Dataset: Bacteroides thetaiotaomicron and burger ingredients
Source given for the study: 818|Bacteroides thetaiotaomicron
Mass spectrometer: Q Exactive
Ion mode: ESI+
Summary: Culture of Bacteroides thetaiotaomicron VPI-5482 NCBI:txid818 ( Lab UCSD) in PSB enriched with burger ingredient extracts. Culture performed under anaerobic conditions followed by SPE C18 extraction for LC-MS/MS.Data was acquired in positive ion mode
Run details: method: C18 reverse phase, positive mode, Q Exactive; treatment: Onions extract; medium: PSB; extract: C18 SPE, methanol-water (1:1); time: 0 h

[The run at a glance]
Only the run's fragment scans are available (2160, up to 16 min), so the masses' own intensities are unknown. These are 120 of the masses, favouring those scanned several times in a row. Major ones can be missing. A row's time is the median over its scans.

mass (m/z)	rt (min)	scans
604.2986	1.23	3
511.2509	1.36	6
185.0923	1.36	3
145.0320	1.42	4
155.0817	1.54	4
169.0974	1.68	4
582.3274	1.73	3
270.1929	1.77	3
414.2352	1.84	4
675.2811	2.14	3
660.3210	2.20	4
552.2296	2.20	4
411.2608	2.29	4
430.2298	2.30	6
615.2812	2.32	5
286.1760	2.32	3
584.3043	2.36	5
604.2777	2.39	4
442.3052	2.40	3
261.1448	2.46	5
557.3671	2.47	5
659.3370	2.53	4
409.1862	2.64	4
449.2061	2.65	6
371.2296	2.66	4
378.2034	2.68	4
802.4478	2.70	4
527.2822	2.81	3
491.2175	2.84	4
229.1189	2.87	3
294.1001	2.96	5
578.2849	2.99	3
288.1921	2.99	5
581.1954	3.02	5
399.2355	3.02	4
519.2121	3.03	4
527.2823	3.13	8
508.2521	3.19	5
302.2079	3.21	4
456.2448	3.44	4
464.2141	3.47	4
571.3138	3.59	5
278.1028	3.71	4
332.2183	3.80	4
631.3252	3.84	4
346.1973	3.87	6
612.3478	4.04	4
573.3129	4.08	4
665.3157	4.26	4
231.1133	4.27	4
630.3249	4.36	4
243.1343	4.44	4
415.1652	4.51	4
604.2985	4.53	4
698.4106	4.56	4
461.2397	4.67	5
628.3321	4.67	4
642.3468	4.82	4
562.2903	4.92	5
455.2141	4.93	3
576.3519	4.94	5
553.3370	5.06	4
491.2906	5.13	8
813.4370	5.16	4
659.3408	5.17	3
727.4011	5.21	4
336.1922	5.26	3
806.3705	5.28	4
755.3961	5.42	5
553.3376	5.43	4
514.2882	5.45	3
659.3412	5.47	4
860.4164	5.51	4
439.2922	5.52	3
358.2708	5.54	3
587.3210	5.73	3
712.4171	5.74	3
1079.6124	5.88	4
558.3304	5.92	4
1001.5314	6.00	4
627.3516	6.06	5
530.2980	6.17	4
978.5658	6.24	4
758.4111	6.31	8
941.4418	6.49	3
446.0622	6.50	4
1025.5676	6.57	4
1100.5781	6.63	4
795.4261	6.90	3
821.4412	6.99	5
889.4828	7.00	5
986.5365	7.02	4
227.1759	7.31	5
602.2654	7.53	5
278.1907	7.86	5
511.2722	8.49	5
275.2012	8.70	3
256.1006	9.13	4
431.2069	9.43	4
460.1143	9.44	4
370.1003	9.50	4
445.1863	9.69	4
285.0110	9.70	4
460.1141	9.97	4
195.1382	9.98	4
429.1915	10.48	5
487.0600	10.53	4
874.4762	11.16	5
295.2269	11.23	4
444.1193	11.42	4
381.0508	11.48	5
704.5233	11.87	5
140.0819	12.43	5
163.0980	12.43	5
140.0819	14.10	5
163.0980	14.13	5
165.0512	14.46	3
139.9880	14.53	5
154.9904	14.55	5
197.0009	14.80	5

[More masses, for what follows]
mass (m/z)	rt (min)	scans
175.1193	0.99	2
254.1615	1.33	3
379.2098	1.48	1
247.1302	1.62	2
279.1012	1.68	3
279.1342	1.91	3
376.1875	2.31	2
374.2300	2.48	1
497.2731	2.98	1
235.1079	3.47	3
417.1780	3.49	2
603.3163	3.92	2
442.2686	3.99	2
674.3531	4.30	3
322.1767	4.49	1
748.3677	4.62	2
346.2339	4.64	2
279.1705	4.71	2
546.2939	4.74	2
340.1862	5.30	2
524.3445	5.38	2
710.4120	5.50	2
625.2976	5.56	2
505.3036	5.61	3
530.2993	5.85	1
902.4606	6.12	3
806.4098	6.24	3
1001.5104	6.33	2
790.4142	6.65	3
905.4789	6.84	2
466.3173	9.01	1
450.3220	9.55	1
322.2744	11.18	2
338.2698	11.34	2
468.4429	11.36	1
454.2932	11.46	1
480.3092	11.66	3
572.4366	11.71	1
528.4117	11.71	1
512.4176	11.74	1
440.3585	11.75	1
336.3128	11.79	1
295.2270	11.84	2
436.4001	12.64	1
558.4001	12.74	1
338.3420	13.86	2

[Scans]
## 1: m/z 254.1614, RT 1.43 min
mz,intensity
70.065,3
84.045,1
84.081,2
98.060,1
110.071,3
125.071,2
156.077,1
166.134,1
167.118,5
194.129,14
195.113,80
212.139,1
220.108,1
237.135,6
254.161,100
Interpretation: Tentatively Verpacamide A, NC(N)=NCCCC1NC(=O)C2CCCN2C1=O or a related isomer (C11H19N5O2, [M+H]+). (p = 0.60) Class: Carboxylic acids and derivatives.

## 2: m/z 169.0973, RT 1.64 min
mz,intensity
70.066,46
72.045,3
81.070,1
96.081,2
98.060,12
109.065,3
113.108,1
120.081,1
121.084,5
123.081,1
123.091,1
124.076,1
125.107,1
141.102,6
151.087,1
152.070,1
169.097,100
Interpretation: Precursor loses CO to 141.102. [M+H]+ of C8H12N2O2, probably Cyclo(-Ala-Pro), CC1N=C(O)C2CCCN2C1=O. (p = 0.71). Class: Carboxylic acids and derivatives.
Chance of each structure for C8H12N2O2 [M+H]+:
- Cyclo(-Ala-Pro), CC1N=C(O)C2CCCN2C1=O (71%)
- something else (29%)

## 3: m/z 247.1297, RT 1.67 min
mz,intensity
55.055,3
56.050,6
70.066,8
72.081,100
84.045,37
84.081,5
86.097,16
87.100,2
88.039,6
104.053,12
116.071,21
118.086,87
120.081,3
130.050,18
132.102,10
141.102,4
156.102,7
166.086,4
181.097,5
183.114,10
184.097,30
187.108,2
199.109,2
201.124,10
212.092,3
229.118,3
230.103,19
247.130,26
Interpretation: Precursor loses NH3 to 230.103, C5H7NO3 to 118.086. Tentatively gamma-glutamylvaline, CC(C)C(NC(=O)CCC(N)C(=O)O)C(=O)O (C10H18N2O5, [M+H]+). (p = 0.68). Class: Carboxylic acids and derivatives.
Chance of each structure for C10H18N2O5 [M+H]+:
- gamma-glutamylvaline, CC(C)C(NC(=O)CCC(N)C(=O)O)C(=O)O (68%)
- 2-amino-5-[[(1S)-1-carboxybutyl]amino]-5-oxopentanoic acid, CCCC(NC(=O)CCC(N)C(=O)O)C(=O)O (4%)
- something else (28%)

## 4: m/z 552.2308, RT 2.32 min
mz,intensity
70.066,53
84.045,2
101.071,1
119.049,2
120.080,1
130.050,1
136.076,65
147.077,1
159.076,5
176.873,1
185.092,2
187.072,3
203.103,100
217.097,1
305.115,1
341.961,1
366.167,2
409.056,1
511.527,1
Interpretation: Tentatively CC(NC(=O)C(N)CC(=O)O)C(=O)NC(Cc1ccc(O)cc1)C(=O)N1CCCC1C(=O)NC(CO)C(=O)O or a related isomer (C24H33N5O10, [M+H]+). (p = 0.52). Class: Polypeptides.
Chance of each structure for C24H33N5O10 [M+H]+:
- CC(NC(=O)C(N)CC(=O)O)C(=O)NC(Cc1ccc(O)cc1)C(=O)N1CCCC1C(=O)NC(CO)C(=O)O (24%)
- NCC(=O)NC(CCC(=O)O)C(=O)NC(Cc1ccc(O)cc1)C(=O)N1CCCC1C(=O)NC(CO)C(=O)O (in silico) (3%)
- something else (73%)

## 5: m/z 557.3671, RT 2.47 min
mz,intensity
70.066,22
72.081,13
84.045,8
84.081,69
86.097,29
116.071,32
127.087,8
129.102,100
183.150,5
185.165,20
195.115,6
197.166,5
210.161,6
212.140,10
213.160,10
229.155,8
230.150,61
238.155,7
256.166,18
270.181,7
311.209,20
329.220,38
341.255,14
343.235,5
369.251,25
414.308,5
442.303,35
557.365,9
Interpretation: Tentatively CCC(C)C(NC(=O)C(NC(=O)C(CCCCN)NC(=O)C(N)C(C)O)C(C)C)C(=O)N1CCCC1C(=O)O or a related isomer (C26H48N6O7, [M+H]+). (p = 0.51).
Chance of each structure for C26H48N6O7 [M+H]+:
- CCC(C)C(NC(=O)C(NC(=O)C(CCCCN)NC(=O)C(N)C(C)O)C(C)C)C(=O)N1CCCC1C(=O)O (14%)
- something else (86%)

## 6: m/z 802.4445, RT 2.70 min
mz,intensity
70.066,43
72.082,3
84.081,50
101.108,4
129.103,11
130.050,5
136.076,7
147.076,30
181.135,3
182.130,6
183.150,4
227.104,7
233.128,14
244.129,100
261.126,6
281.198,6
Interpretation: [M+H]+ of C38H59N9O10; probably CC(NC(=O)C(N)CCCCN)C(=O)NC(C(=O)N1CCCC1C(=O)NC(Cc1ccc(O)cc1)C(=O)N1CCCC1C(=O)NC(CCC(N)=O)C(=O)O)C(C)C or a near isomer. (p = 0.71) Class: Carboxylic acids and derivatives.

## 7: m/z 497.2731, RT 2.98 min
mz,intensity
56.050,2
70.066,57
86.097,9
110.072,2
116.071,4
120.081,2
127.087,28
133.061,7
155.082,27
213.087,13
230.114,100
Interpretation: Tentatively CCC(C)C(NC(=O)C1CCCN1C(=O)CN)C(=O)N1CCCC1C(=O)NC(CC(N)=O)C(=O)O or a related isomer (C22H36N6O7, [M+H]+). (p = 0.52). Class: Polypeptides.
Chance of each structure for C22H36N6O7 [M+H]+:
- CCC(C)C(NC(=O)C1CCCN1C(=O)CN)C(=O)N1CCCC1C(=O)NC(CC(N)=O)C(=O)O (20%)
- CC(C)CC(NC(=O)C1CCCN1C(=O)CN)C(=O)N1CCCC1C(=O)NC(CC(N)=O)C(=O)O (in silico) (6%)
- something else (74%)

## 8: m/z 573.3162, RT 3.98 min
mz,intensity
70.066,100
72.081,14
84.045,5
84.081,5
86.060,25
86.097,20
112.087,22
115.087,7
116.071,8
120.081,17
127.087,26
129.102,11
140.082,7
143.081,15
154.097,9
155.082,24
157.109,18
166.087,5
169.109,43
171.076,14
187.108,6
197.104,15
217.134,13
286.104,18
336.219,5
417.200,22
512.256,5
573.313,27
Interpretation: Tentatively NC(N)=NCCCC(N)C(=O)NCC(=O)N1CCCC1C(=O)NC(Cc1ccccc1)C(=O)N1CCCC1C(=O)O or a related isomer (C27H40N8O6, [M+H]+). (p = 0.52).
Chance of each structure for C27H40N8O6 [M+H]+:
- NC(N)=NCCCC(N)C(=O)NCC(=O)N1CCCC1C(=O)NC(Cc1ccccc1)C(=O)N1CCCC1C(=O)O (42%)
- something else (58%)

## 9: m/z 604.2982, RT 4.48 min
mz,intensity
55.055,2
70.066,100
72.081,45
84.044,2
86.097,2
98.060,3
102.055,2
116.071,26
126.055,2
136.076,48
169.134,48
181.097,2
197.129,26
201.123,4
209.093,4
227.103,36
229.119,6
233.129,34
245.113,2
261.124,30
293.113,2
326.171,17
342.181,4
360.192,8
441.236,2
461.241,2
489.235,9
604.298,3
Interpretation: Tentatively beta-casochemotide-1, CC(C)C(NC(=O)C1CCCN1C(=O)C(N)Cc1ccc(O)cc1)C(=O)NC(CCC(=O)O)C(=O)N1CCCC1C(=O)O or a related isomer (C29H41N5O9, [M+H]+). (p = 0.53). Class: Polypeptides.
Chance of each structure for C29H41N5O9 [M+H]+:
- beta-casochemotide-1, CC(C)C(NC(=O)C1CCCN1C(=O)C(N)Cc1ccc(O)cc1)C(=O)NC(CCC(=O)O)C(=O)N1CCCC1C(=O)O (50%)
- something else (50%)

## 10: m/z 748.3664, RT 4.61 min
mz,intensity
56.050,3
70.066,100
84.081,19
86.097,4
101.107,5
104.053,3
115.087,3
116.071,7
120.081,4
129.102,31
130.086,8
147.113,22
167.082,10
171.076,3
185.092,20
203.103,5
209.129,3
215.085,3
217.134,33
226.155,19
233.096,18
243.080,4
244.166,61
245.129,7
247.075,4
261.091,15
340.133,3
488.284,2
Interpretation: [M+H]+ of C35H53N7O9S; probably CSCCC(NC(=O)C(N)CCC(=O)O)C(=O)N1CCCC1C(=O)NC(Cc1ccccc1)C(=O)N1CCCC1C(=O)NC(CCCCN)C(=O)O or a near isomer. (p = 0.78) Class: Polypeptides.

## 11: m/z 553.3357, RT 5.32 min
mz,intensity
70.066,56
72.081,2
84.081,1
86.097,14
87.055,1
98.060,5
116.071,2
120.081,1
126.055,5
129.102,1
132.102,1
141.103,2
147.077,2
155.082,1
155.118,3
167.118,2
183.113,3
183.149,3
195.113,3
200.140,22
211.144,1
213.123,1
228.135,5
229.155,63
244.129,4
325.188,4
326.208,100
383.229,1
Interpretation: Tentatively CCC(C)C(NC(=O)C(N)CC(N)=O)C(=O)N1CCCC1C(=O)N1CCCC1C(=O)NC(CC(C)C)C(=O)O or a related isomer (C26H44N6O7, [M+H]+). (p = 0.52) Class: Polypeptides. This scan alone may not settle the call.

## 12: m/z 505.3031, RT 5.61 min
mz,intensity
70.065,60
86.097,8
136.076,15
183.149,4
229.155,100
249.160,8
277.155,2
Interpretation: Tentatively CCC(C)C(NC(=O)C1CCCN1C(=O)C(NC(=O)C(N)Cc1ccc(O)cc1)C(C)CC)C(=O)O or a related isomer (C26H40N4O6, [M+H]+). (p = 0.53)

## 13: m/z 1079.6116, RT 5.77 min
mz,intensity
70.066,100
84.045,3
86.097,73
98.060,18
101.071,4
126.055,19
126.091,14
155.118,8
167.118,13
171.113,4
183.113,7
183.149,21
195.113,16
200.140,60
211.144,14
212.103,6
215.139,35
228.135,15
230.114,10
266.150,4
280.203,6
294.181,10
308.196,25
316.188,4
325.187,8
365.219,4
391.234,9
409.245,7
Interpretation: Tentatively CCC(C)C(NC(=O)C(N)CC(N)=O)C(=O)N1CCCC1C(=O)N1CCCC1C(=O)NC(CC(C)C)C(=O)NC(C(=O)NC(CCC(N)=O)C(=O)NC(C(=O)N1CCCC1C(=O)NC(C(=O)O)C(C)C)C(C)O)C(C)O or a related isomer (C49H82N12O15, [M+H]+). (p = 0.52).
Chance of each structure for C49H82N12O15 [M+H]+:
- CCC(C)C(NC(=O)C(N)CC(N)=O)C(=O)N1CCCC1C(=O)N1CCCC1C(=O)NC(CC(C)C)C(=O)NC(C(=O)NC(CCC(N)=O)C(=O)NC(C(=O)N1CCCC1C(=O)NC(C(=O)O)C(C)C)C(C)O)C(C)O (25%)
- something else (75%)

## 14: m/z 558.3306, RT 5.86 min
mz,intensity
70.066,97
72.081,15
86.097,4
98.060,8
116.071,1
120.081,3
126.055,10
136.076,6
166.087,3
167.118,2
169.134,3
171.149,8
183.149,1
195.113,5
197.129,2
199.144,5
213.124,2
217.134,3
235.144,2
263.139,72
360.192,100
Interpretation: [M+H]+ of C29H43N5O6; probably CC(C)C(N)C(=O)NC(C(=O)N1CCCC1C(=O)N1CCCC1C(=O)NC(Cc1ccccc1)C(=O)O)C(C)C or a near isomer. (p = 0.77) Class: Polypeptides.

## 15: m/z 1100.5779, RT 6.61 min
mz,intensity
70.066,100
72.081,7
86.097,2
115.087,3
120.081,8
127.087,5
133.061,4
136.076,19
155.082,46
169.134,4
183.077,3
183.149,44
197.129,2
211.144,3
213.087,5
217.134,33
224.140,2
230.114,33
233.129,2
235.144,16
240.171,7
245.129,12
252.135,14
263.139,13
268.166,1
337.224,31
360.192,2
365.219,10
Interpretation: Tentatively CCC(C)C(NC(=O)C1CCCN1C(=O)CNC(=O)C1CCCN1C(=O)C(Cc1ccccc1)NC(=O)C1CCCN1C(=O)C(Cc1ccc(O)cc1)NC(=O)C(N)C(C)C)C(=O)N1CCCC1C(=O)NC(CC(N)=O)C(=O)O or a related isomer (C55H77N11O13, [M+H]+). (p = 0.56) Class: Carboxylic acids and derivatives.

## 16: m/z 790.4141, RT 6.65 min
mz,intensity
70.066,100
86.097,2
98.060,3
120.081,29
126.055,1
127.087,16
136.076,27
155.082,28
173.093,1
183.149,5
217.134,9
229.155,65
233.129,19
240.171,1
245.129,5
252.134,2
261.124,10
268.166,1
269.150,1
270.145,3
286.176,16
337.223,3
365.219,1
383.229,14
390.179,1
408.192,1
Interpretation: Tentatively CCC(C)C(NC(=O)C1CCCN1C(=O)CNC(=O)C1CCCN1C(=O)C(Cc1ccccc1)NC(=O)C1CCCN1C(=O)C(N)Cc1ccc(O)cc1)C(=O)O or a related isomer (C41H55N7O9, [M+H]+). (p = 0.70)

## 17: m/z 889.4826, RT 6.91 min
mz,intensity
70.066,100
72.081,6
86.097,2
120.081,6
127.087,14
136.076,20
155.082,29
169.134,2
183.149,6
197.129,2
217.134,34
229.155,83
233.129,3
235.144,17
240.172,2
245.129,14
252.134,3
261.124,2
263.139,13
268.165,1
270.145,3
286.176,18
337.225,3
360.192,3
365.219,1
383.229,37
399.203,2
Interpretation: Tentatively CCC(C)C(NC(=O)C1CCCN1C(=O)CNC(=O)C1CCCN1C(=O)C(Cc1ccccc1)NC(=O)C1CCCN1C(=O)C(Cc1ccc(O)cc1)NC(=O)C(N)C(C)C)C(=O)O or a related isomer (C46H64N8O10, [M+H]+). (p = 0.52). Class: Carboxylic acids and derivatives.
Chance of each structure for C46H64N8O10 [M+H]+:
- CCC(C)C(NC(=O)C1CCCN1C(=O)CNC(=O)C1CCCN1C(=O)C(Cc1ccccc1)NC(=O)C1CCCN1C(=O)C(Cc1ccc(O)cc1)NC(=O)C(N)C(C)C)C(=O)O (23%)
- CCC(C)C(NC(=O)C1CCCN1C(=O)CNC(=O)C1CCCN1C(=O)C(Cc1ccccc1)NC(=O)C1CCCN1C(=O)C(NC(=O)C(N)Cc1ccc(O)cc1)C(C)C)C(=O)O (in silico) (3%)
- something else (74%)

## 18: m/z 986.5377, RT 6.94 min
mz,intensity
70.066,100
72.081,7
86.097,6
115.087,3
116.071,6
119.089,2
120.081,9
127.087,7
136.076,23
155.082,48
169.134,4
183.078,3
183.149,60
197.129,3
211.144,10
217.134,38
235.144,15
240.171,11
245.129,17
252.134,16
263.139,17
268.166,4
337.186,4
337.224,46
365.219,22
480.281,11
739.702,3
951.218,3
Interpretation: Tentatively CCC(C)C(NC(=O)C1CCCN1C(=O)CNC(=O)C1CCCN1C(=O)C(Cc1ccccc1)NC(=O)C1CCCN1C(=O)C(Cc1ccc(O)cc1)NC(=O)C(N)C(C)C)C(=O)N1CCCC1C(=O)O or a related isomer (C51H71N9O11, [M+H]+). (p = 0.52).
Chance of each structure for C51H71N9O11 [M+H]+:
- CCC(C)C(NC(=O)C1CCCN1C(=O)CNC(=O)C1CCCN1C(=O)C(Cc1ccccc1)NC(=O)C1CCCN1C(=O)C(Cc1ccc(O)cc1)NC(=O)C(N)C(C)C)C(=O)N1CCCC1C(=O)O (35%)
- something else (65%)

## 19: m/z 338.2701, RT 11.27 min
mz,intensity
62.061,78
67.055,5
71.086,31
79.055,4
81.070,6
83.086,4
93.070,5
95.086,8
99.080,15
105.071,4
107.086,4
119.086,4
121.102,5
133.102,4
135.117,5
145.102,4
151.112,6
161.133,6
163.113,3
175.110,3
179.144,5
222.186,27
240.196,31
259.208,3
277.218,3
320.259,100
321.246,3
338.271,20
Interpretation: Precursor loses H2O to 320.259. Probably NAE 18:3;O, C20H35NO3, as [M+H]+. (p = 0.81)

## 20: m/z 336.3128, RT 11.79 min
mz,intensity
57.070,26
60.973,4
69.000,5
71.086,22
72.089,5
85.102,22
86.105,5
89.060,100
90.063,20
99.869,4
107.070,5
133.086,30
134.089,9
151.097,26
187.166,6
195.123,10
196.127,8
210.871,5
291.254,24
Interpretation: Precursor loses C2H7N to 291.254. [M+NH4]+ of C18H38O4; probably Triethylene Glycol Monododecyl Ether, CCCCCCCCCCCCOCCOCCOCCO or a near isomer. (p = 0.75) Class: Organooxygen compounds.

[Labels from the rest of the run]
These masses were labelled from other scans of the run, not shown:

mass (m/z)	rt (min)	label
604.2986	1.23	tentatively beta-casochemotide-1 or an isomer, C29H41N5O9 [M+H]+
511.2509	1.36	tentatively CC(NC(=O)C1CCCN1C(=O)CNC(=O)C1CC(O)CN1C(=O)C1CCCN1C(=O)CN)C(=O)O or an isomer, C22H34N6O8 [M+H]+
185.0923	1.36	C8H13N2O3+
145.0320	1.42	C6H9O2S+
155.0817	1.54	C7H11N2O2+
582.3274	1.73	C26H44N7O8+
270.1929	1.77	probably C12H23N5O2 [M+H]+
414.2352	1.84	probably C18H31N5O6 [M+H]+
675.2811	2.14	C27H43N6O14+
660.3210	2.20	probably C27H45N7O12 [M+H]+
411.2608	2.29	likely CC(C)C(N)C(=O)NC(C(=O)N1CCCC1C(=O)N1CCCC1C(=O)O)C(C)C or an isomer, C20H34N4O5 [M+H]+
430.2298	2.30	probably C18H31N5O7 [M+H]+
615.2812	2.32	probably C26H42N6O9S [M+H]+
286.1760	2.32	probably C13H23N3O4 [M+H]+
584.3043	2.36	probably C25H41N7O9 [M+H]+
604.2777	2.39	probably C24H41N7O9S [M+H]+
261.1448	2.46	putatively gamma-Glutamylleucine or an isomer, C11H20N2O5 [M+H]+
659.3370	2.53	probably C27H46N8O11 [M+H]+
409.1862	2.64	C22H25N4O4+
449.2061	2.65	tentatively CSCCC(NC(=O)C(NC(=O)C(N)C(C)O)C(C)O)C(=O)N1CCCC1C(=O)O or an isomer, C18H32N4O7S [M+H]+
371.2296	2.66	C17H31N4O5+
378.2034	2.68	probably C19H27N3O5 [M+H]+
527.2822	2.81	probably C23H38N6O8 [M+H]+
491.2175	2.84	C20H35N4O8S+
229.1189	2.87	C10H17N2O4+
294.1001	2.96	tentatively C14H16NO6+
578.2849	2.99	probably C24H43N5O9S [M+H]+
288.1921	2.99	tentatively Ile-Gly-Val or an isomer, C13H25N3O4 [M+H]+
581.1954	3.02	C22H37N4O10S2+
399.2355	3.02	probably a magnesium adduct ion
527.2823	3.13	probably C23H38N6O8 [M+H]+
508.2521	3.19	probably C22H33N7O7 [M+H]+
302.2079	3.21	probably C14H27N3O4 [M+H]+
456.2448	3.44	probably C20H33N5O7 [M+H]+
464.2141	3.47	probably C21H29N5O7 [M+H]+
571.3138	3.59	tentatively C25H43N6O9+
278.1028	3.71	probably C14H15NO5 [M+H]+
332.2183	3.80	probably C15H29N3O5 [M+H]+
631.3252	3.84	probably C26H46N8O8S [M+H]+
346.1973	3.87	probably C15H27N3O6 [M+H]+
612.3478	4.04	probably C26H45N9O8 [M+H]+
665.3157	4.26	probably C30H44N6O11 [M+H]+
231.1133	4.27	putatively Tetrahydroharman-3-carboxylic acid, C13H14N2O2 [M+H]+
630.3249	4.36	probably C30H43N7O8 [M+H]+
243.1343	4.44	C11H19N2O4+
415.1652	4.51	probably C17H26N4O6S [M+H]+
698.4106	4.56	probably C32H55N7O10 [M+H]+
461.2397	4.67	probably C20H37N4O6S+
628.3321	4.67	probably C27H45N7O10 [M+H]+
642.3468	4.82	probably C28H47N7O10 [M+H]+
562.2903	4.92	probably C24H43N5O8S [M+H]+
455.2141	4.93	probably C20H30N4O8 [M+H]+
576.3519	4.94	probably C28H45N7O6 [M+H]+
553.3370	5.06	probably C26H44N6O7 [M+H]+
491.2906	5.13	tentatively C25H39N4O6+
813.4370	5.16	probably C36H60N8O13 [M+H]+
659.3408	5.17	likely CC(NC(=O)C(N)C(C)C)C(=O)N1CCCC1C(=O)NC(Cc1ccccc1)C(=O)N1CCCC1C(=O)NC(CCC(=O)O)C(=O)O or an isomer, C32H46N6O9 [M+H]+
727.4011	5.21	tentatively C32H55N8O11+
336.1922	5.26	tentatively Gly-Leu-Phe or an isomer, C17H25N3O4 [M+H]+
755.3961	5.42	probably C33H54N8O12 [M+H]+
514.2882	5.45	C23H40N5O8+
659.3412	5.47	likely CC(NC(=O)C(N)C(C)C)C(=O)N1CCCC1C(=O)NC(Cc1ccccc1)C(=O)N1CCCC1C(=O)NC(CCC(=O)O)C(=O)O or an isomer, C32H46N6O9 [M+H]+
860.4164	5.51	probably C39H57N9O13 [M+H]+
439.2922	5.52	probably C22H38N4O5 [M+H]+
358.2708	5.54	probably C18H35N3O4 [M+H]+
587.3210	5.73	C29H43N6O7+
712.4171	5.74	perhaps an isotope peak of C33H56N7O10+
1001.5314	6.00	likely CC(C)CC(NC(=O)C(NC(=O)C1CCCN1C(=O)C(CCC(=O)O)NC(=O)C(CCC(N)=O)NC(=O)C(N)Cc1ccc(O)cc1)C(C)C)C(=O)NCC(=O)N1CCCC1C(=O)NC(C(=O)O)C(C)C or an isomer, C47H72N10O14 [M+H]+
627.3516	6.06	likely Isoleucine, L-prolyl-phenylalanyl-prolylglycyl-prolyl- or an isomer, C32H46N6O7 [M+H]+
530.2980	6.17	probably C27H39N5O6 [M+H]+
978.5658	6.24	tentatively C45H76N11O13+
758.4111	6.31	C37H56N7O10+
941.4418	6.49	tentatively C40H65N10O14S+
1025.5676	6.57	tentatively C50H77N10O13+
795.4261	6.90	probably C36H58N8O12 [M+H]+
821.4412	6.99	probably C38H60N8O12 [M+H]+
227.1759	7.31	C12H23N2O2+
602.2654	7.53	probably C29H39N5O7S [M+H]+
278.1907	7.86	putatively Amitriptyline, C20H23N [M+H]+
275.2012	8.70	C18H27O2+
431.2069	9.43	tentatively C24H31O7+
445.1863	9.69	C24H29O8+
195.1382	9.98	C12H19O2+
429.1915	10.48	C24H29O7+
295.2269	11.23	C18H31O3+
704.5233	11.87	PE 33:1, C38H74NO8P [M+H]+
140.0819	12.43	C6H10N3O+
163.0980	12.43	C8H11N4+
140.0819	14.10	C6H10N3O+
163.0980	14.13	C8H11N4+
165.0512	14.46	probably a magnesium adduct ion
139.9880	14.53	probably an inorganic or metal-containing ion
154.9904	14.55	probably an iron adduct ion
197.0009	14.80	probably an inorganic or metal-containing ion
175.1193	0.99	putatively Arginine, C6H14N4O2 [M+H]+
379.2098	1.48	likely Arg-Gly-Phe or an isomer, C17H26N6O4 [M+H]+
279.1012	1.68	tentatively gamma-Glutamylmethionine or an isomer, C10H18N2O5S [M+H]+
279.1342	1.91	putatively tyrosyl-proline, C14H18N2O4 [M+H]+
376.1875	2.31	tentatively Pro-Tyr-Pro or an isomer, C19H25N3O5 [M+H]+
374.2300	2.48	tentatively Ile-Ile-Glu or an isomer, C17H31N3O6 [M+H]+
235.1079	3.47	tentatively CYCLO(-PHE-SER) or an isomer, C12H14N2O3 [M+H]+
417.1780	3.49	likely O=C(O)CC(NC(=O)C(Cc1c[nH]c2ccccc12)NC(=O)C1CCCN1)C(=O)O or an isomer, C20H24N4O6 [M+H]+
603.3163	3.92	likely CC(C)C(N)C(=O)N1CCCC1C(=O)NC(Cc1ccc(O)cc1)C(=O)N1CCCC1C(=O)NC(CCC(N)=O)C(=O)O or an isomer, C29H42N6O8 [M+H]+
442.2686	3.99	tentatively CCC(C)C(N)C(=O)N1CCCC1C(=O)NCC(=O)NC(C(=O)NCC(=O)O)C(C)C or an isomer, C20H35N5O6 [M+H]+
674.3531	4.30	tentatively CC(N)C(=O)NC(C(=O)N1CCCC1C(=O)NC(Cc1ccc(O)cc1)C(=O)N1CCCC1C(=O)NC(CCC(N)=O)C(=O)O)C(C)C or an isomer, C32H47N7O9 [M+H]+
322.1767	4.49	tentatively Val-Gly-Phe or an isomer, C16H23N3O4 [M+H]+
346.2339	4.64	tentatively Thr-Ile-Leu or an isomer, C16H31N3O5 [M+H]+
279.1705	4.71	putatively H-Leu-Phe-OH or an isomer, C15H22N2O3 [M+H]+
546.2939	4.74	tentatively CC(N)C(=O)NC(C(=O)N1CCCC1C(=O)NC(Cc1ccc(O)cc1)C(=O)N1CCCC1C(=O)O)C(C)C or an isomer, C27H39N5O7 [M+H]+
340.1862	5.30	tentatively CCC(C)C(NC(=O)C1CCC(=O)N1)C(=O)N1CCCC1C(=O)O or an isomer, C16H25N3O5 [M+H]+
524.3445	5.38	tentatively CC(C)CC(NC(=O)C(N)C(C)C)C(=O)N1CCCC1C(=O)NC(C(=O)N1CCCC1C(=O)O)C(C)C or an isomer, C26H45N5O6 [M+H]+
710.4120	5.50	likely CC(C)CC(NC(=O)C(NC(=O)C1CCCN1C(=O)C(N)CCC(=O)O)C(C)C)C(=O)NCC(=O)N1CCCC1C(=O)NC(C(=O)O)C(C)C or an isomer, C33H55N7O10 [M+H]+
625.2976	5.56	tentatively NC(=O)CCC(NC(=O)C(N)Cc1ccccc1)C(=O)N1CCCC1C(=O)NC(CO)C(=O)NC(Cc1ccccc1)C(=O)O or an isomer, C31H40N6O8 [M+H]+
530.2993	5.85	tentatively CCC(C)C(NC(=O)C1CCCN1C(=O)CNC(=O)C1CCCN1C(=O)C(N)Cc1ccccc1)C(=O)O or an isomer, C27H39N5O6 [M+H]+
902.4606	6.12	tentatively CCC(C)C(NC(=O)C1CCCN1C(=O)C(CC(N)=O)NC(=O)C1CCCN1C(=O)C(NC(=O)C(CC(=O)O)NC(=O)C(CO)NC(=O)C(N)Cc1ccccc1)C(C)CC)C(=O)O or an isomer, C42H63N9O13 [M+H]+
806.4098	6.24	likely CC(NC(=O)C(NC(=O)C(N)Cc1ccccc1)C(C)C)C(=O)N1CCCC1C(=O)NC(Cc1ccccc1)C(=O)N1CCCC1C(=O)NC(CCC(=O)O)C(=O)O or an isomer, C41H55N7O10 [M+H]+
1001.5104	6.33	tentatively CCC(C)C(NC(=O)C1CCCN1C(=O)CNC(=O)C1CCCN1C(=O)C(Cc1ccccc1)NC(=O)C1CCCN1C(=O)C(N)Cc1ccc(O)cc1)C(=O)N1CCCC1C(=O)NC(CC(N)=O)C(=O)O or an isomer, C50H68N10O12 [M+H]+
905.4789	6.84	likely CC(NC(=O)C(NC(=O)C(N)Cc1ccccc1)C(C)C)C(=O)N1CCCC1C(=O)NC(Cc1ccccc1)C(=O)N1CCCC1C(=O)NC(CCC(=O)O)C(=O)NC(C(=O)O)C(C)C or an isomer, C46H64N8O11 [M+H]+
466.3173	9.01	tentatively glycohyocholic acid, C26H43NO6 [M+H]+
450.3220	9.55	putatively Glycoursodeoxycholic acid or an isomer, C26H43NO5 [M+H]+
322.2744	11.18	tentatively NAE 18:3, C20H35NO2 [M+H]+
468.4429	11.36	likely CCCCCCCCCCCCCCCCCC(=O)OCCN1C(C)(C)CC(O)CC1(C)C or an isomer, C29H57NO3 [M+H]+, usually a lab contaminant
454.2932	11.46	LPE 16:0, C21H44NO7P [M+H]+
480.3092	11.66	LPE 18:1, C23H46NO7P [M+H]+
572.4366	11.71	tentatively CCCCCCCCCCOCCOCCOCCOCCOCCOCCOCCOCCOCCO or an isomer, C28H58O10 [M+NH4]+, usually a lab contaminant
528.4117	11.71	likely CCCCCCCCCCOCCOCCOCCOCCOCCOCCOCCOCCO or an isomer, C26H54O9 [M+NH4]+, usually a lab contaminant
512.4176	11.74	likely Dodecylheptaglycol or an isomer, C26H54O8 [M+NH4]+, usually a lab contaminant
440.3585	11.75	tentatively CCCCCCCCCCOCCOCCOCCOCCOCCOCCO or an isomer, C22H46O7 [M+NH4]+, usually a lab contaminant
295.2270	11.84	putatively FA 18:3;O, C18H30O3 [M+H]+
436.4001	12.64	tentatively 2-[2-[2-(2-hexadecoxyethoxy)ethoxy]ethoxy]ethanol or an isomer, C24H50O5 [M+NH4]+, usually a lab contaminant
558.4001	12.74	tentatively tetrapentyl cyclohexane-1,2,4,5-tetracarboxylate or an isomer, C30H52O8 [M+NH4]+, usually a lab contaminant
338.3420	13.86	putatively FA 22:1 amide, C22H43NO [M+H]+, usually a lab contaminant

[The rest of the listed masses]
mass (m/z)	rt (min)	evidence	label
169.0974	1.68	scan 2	likely Cyclo(-Ala-Pro), C8H12N2O2 [M+H]+
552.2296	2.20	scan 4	tentatively CC(NC(=O)C(N)CC(=O)O)C(=O)NC(Cc1ccc(O)cc1)C(=O)N1CCCC1C(=O)NC(CO)C(=O)O or an isomer, C24H33N5O10 [M+H]+
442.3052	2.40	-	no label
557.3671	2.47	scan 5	tentatively CCC(C)C(NC(=O)C(NC(=O)C(CCCCN)NC(=O)C(N)C(C)O)C(C)C)C(=O)N1CCCC1C(=O)O or an isomer, C26H48N6O7 [M+H]+
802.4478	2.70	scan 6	likely CC(NC(=O)C(N)CCCCN)C(=O)NC(C(=O)N1CCCC1C(=O)NC(Cc1ccc(O)cc1)C(=O)N1CCCC1C(=O)NC(CCC(N)=O)C(=O)O)C(C)C or an isomer, C38H59N9O10 [M+H]+
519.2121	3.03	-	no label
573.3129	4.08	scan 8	tentatively NC(N)=NCCCC(N)C(=O)NCC(=O)N1CCCC1C(=O)NC(Cc1ccccc1)C(=O)N1CCCC1C(=O)O or an isomer, C27H40N8O6 [M+H]+
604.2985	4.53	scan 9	tentatively beta-casochemotide-1 or an isomer, C29H41N5O9 [M+H]+
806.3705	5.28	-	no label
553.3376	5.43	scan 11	tentatively CCC(C)C(NC(=O)C(N)CC(N)=O)C(=O)N1CCCC1C(=O)N1CCCC1C(=O)NC(CC(C)C)C(=O)O or an isomer, C26H44N6O7 [M+H]+
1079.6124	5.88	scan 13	tentatively CCC(C)C(NC(=O)C(N)CC(N)=O)C(=O)N1CCCC1C(=O)N1CCCC1C(=O)NC(CC(C)C)C(=O)NC(C(=O)NC(CCC(N)=O)C(=O)NC(C(=O)N1CCCC1C(=O)NC(C(=O)O)C(C)C)C(C)O)C(C)O or an isomer, C49H82N12O15 [M+H]+
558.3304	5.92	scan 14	likely CC(C)C(N)C(=O)NC(C(=O)N1CCCC1C(=O)N1CCCC1C(=O)NC(Cc1ccccc1)C(=O)O)C(C)C or an isomer, C29H43N5O6 [M+H]+
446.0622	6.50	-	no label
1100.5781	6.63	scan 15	tentatively CCC(C)C(NC(=O)C1CCCN1C(=O)CNC(=O)C1CCCN1C(=O)C(Cc1ccccc1)NC(=O)C1CCCN1C(=O)C(Cc1ccc(O)cc1)NC(=O)C(N)C(C)C)C(=O)N1CCCC1C(=O)NC(CC(N)=O)C(=O)O or an isomer, C55H77N11O13 [M+H]+
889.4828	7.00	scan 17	tentatively CCC(C)C(NC(=O)C1CCCN1C(=O)CNC(=O)C1CCCN1C(=O)C(Cc1ccccc1)NC(=O)C1CCCN1C(=O)C(Cc1ccc(O)cc1)NC(=O)C(N)C(C)C)C(=O)O or an isomer, C46H64N8O10 [M+H]+
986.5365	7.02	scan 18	tentatively CCC(C)C(NC(=O)C1CCCN1C(=O)CNC(=O)C1CCCN1C(=O)C(Cc1ccccc1)NC(=O)C1CCCN1C(=O)C(Cc1ccc(O)cc1)NC(=O)C(N)C(C)C)C(=O)N1CCCC1C(=O)O or an isomer, C51H71N9O11 [M+H]+
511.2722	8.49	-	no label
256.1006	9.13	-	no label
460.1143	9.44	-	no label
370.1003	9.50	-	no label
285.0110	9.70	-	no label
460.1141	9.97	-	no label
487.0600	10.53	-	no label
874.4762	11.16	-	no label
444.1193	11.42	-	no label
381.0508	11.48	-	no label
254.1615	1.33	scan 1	tentatively Verpacamide A or an isomer, C11H19N5O2 [M+H]+
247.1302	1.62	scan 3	tentatively gamma-glutamylvaline, C10H18N2O5 [M+H]+
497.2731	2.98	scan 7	tentatively CCC(C)C(NC(=O)C1CCCN1C(=O)CN)C(=O)N1CCCC1C(=O)NC(CC(N)=O)C(=O)O or an isomer, C22H36N6O7 [M+H]+
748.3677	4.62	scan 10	likely CSCCC(NC(=O)C(N)CCC(=O)O)C(=O)N1CCCC1C(=O)NC(Cc1ccccc1)C(=O)N1CCCC1C(=O)NC(CCCCN)C(=O)O or an isomer, C35H53N7O9S [M+H]+
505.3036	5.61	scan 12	tentatively CCC(C)C(NC(=O)C1CCCN1C(=O)C(NC(=O)C(N)Cc1ccc(O)cc1)C(C)CC)C(=O)O or an isomer, C26H40N4O6 [M+H]+
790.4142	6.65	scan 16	tentatively CCC(C)C(NC(=O)C1CCCN1C(=O)CNC(=O)C1CCCN1C(=O)C(Cc1ccccc1)NC(=O)C1CCCN1C(=O)C(N)Cc1ccc(O)cc1)C(=O)O or an isomer, C41H55N7O9 [M+H]+
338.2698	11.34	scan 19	likely NAE 18:3;O, C20H35NO3 [M+H]+
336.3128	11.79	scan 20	likely Triethylene Glycol Monododecyl Ether or an isomer, C18H38O4 [M+NH4]+, usually a lab contaminant

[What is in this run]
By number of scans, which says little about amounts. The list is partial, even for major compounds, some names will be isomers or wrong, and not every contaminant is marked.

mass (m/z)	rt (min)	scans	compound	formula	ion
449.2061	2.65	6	tentatively CSCCC(NC(=O)C(NC(=O)C(N)C(C)O)C(C)O)C(=O)N1CCCC1C(=O)O or an isomer	C18H32N4O7S	[M+H]+
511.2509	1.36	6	tentatively CC(NC(=O)C1CCCN1C(=O)CNC(=O)C1CC(O)CN1C(=O)C1CCCN1C(=O)CN)C(=O)O or an isomer	C22H34N6O8	[M+H]+
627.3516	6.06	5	likely Isoleucine, L-prolyl-phenylalanyl-prolylglycyl-prolyl- or an isomer	C32H46N6O7	[M+H]+
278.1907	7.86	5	putatively Amitriptyline	C20H23N	[M+H]+
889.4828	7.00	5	tentatively CCC(C)C(NC(=O)C1CCCN1C(=O)CNC(=O)C1CCCN1C(=O)C(Cc1ccccc1)NC(=O)C1CCCN1C(=O)C(Cc1ccc(O)cc1)NC(=O)C(N)C(C)C)C(=O)O or an isomer	C46H64N8O10	[M+H]+
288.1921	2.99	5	tentatively Ile-Gly-Val or an isomer	C13H25N3O4	[M+H]+
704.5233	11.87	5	PE 33:1	C38H74NO8P	[M+H]+
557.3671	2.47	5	tentatively CCC(C)C(NC(=O)C(NC(=O)C(CCCCN)NC(=O)C(N)C(C)O)C(C)C)C(=O)N1CCCC1C(=O)O or an isomer	C26H48N6O7	[M+H]+
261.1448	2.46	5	putatively gamma-Glutamylleucine or an isomer	C11H20N2O5	[M+H]+
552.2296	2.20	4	tentatively CC(NC(=O)C(N)CC(=O)O)C(=O)NC(Cc1ccc(O)cc1)C(=O)N1CCCC1C(=O)NC(CO)C(=O)O or an isomer	C24H33N5O10	[M+H]+
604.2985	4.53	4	tentatively beta-casochemotide-1 or an isomer	C29H41N5O9	[M+H]+
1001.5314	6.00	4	likely CC(C)CC(NC(=O)C(NC(=O)C1CCCN1C(=O)C(CCC(=O)O)NC(=O)C(CCC(N)=O)NC(=O)C(N)Cc1ccc(O)cc1)C(C)C)C(=O)NCC(=O)N1CCCC1C(=O)NC(C(=O)O)C(C)C or an isomer	C47H72N10O14	[M+H]+
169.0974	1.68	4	likely Cyclo(-Ala-Pro)	C8H12N2O2	[M+H]+
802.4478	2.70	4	likely CC(NC(=O)C(N)CCCCN)C(=O)NC(C(=O)N1CCCC1C(=O)NC(Cc1ccc(O)cc1)C(=O)N1CCCC1C(=O)NC(CCC(N)=O)C(=O)O)C(C)C or an isomer	C38H59N9O10	[M+H]+
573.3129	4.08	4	tentatively NC(N)=NCCCC(N)C(=O)NCC(=O)N1CCCC1C(=O)NC(Cc1ccccc1)C(=O)N1CCCC1C(=O)O or an isomer	C27H40N8O6	[M+H]+
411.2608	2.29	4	likely CC(C)C(N)C(=O)NC(C(=O)N1CCCC1C(=O)N1CCCC1C(=O)O)C(C)C or an isomer	C20H34N4O5	[M+H]+
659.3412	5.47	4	likely CC(NC(=O)C(N)C(C)C)C(=O)N1CCCC1C(=O)NC(Cc1ccccc1)C(=O)N1CCCC1C(=O)NC(CCC(=O)O)C(=O)O or an isomer	C32H46N6O9	[M+H]+
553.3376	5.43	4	tentatively CCC(C)C(NC(=O)C(N)CC(N)=O)C(=O)N1CCCC1C(=O)N1CCCC1C(=O)NC(CC(C)C)C(=O)O or an isomer	C26H44N6O7	[M+H]+
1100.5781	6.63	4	tentatively CCC(C)C(NC(=O)C1CCCN1C(=O)CNC(=O)C1CCCN1C(=O)C(Cc1ccccc1)NC(=O)C1CCCN1C(=O)C(Cc1ccc(O)cc1)NC(=O)C(N)C(C)C)C(=O)N1CCCC1C(=O)NC(CC(N)=O)C(=O)O or an isomer	C55H77N11O13	[M+H]+
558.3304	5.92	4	likely CC(C)C(N)C(=O)NC(C(=O)N1CCCC1C(=O)N1CCCC1C(=O)NC(Cc1ccccc1)C(=O)O)C(C)C or an isomer	C29H43N5O6	[M+H]+
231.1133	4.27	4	putatively Tetrahydroharman-3-carboxylic acid	C13H14N2O2	[M+H]+
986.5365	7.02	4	tentatively CCC(C)C(NC(=O)C1CCCN1C(=O)CNC(=O)C1CCCN1C(=O)C(Cc1ccccc1)NC(=O)C1CCCN1C(=O)C(Cc1ccc(O)cc1)NC(=O)C(N)C(C)C)C(=O)N1CCCC1C(=O)O or an isomer	C51H71N9O11	[M+H]+
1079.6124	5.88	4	tentatively CCC(C)C(NC(=O)C(N)CC(N)=O)C(=O)N1CCCC1C(=O)N1CCCC1C(=O)NC(CC(C)C)C(=O)NC(C(=O)NC(CCC(N)=O)C(=O)NC(C(=O)N1CCCC1C(=O)NC(C(=O)O)C(C)C)C(C)O)C(C)O or an isomer	C49H82N12O15	[M+H]+
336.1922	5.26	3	tentatively Gly-Leu-Phe or an isomer	C17H25N3O4	[M+H]+
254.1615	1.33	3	tentatively Verpacamide A or an isomer	C11H19N5O2	[M+H]+
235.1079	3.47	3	tentatively CYCLO(-PHE-SER) or an isomer	C12H14N2O3	[M+H]+
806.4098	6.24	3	likely CC(NC(=O)C(NC(=O)C(N)Cc1ccccc1)C(C)C)C(=O)N1CCCC1C(=O)NC(Cc1ccccc1)C(=O)N1CCCC1C(=O)NC(CCC(=O)O)C(=O)O or an isomer	C41H55N7O10	[M+H]+
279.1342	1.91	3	putatively tyrosyl-proline	C14H18N2O4	[M+H]+
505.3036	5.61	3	tentatively CCC(C)C(NC(=O)C1CCCN1C(=O)C(NC(=O)C(N)Cc1ccc(O)cc1)C(C)CC)C(=O)O or an isomer	C26H40N4O6	[M+H]+
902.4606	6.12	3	tentatively CCC(C)C(NC(=O)C1CCCN1C(=O)C(CC(N)=O)NC(=O)C1CCCN1C(=O)C(NC(=O)C(CC(=O)O)NC(=O)C(CO)NC(=O)C(N)Cc1ccccc1)C(C)CC)C(=O)O or an isomer	C42H63N9O13	[M+H]+
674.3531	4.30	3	tentatively CC(N)C(=O)NC(C(=O)N1CCCC1C(=O)NC(Cc1ccc(O)cc1)C(=O)N1CCCC1C(=O)NC(CCC(N)=O)C(=O)O)C(C)C or an isomer	C32H47N7O9	[M+H]+
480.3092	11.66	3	LPE 18:1	C23H46NO7P	[M+H]+
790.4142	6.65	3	tentatively CCC(C)C(NC(=O)C1CCCN1C(=O)CNC(=O)C1CCCN1C(=O)C(Cc1ccccc1)NC(=O)C1CCCN1C(=O)C(N)Cc1ccc(O)cc1)C(=O)O or an isomer	C41H55N7O9	[M+H]+
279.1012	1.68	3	tentatively gamma-Glutamylmethionine or an isomer	C10H18N2O5S	[M+H]+
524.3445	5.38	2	tentatively CC(C)CC(NC(=O)C(N)C(C)C)C(=O)N1CCCC1C(=O)NC(C(=O)N1CCCC1C(=O)O)C(C)C or an isomer	C26H45N5O6	[M+H]+
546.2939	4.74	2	tentatively CC(N)C(=O)NC(C(=O)N1CCCC1C(=O)NC(Cc1ccc(O)cc1)C(=O)N1CCCC1C(=O)O)C(C)C or an isomer	C27H39N5O7	[M+H]+
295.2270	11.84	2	putatively FA 18:3;O	C18H30O3	[M+H]+
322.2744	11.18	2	tentatively NAE 18:3	C20H35NO2	[M+H]+
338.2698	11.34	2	likely NAE 18:3;O	C20H35NO3	[M+H]+
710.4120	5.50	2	likely CC(C)CC(NC(=O)C(NC(=O)C1CCCN1C(=O)C(N)CCC(=O)O)C(C)C)C(=O)NCC(=O)N1CCCC1C(=O)NC(C(=O)O)C(C)C or an isomer	C33H55N7O10	[M+H]+
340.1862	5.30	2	tentatively CCC(C)C(NC(=O)C1CCC(=O)N1)C(=O)N1CCCC1C(=O)O or an isomer	C16H25N3O5	[M+H]+
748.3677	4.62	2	likely CSCCC(NC(=O)C(N)CCC(=O)O)C(=O)N1CCCC1C(=O)NC(Cc1ccccc1)C(=O)N1CCCC1C(=O)NC(CCCCN)C(=O)O or an isomer	C35H53N7O9S	[M+H]+
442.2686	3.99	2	tentatively CCC(C)C(N)C(=O)N1CCCC1C(=O)NCC(=O)NC(C(=O)NCC(=O)O)C(C)C or an isomer	C20H35N5O6	[M+H]+
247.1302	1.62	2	tentatively gamma-glutamylvaline	C10H18N2O5	[M+H]+
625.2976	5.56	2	tentatively NC(=O)CCC(NC(=O)C(N)Cc1ccccc1)C(=O)N1CCCC1C(=O)NC(CO)C(=O)NC(Cc1ccccc1)C(=O)O or an isomer	C31H40N6O8	[M+H]+
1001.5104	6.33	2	tentatively CCC(C)C(NC(=O)C1CCCN1C(=O)CNC(=O)C1CCCN1C(=O)C(Cc1ccccc1)NC(=O)C1CCCN1C(=O)C(N)Cc1ccc(O)cc1)C(=O)N1CCCC1C(=O)NC(CC(N)=O)C(=O)O or an isomer	C50H68N10O12	[M+H]+
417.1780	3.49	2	likely O=C(O)CC(NC(=O)C(Cc1c[nH]c2ccccc12)NC(=O)C1CCCN1)C(=O)O or an isomer	C20H24N4O6	[M+H]+
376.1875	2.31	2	tentatively Pro-Tyr-Pro or an isomer	C19H25N3O5	[M+H]+
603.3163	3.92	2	likely CC(C)C(N)C(=O)N1CCCC1C(=O)NC(Cc1ccc(O)cc1)C(=O)N1CCCC1C(=O)NC(CCC(N)=O)C(=O)O or an isomer	C29H42N6O8	[M+H]+
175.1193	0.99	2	putatively Arginine	C6H14N4O2	[M+H]+
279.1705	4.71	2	putatively H-Leu-Phe-OH or an isomer	C15H22N2O3	[M+H]+
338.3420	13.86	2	putatively FA 22:1 amide, usually a lab contaminant	C22H43NO	[M+H]+
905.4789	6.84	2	likely CC(NC(=O)C(NC(=O)C(N)Cc1ccccc1)C(C)C)C(=O)N1CCCC1C(=O)NC(Cc1ccccc1)C(=O)N1CCCC1C(=O)NC(CCC(=O)O)C(=O)NC(C(=O)O)C(C)C or an isomer	C46H64N8O11	[M+H]+
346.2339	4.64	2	tentatively Thr-Ile-Leu or an isomer	C16H31N3O5	[M+H]+
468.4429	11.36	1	likely CCCCCCCCCCCCCCCCCC(=O)OCCN1C(C)(C)CC(O)CC1(C)C or an isomer, usually a lab contaminant	C29H57NO3	[M+H]+
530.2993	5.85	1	tentatively CCC(C)C(NC(=O)C1CCCN1C(=O)CNC(=O)C1CCCN1C(=O)C(N)Cc1ccccc1)C(=O)O or an isomer	C27H39N5O6	[M+H]+
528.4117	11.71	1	likely CCCCCCCCCCOCCOCCOCCOCCOCCOCCOCCOCCO or an isomer, usually a lab contaminant	C26H54O9	[M+NH4]+
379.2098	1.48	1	likely Arg-Gly-Phe or an isomer	C17H26N6O4	[M+H]+
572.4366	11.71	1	tentatively CCCCCCCCCCOCCOCCOCCOCCOCCOCCOCCOCCOCCO or an isomer, usually a lab contaminant	C28H58O10	[M+NH4]+
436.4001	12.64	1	tentatively 2-[2-[2-(2-hexadecoxyethoxy)ethoxy]ethoxy]ethanol or an isomer, usually a lab contaminant	C24H50O5	[M+NH4]+
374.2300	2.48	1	tentatively Ile-Ile-Glu or an isomer	C17H31N3O6	[M+H]+
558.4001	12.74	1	tentatively tetrapentyl cyclohexane-1,2,4,5-tetracarboxylate or an isomer, usually a lab contaminant	C30H52O8	[M+NH4]+
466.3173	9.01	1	tentatively glycohyocholic acid	C26H43NO6	[M+H]+
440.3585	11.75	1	tentatively CCCCCCCCCCOCCOCCOCCOCCOCCOCCO or an isomer, usually a lab contaminant	C22H46O7	[M+NH4]+
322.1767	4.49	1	tentatively Val-Gly-Phe or an isomer	C16H23N3O4	[M+H]+
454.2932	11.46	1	LPE 16:0	C21H44NO7P	[M+H]+
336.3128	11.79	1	likely Triethylene Glycol Monododecyl Ether or an isomer, usually a lab contaminant	C18H38O4	[M+NH4]+
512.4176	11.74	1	likely Dodecylheptaglycol or an isomer, usually a lab contaminant	C26H54O8	[M+NH4]+
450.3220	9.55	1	putatively Glycoursodeoxycholic acid or an isomer	C26H43NO5	[M+H]+
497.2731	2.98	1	tentatively CCC(C)C(NC(=O)C1CCCN1C(=O)CN)C(=O)N1CCCC1C(=O)NC(CC(N)=O)C(=O)O or an isomer	C22H36N6O7	[M+H]+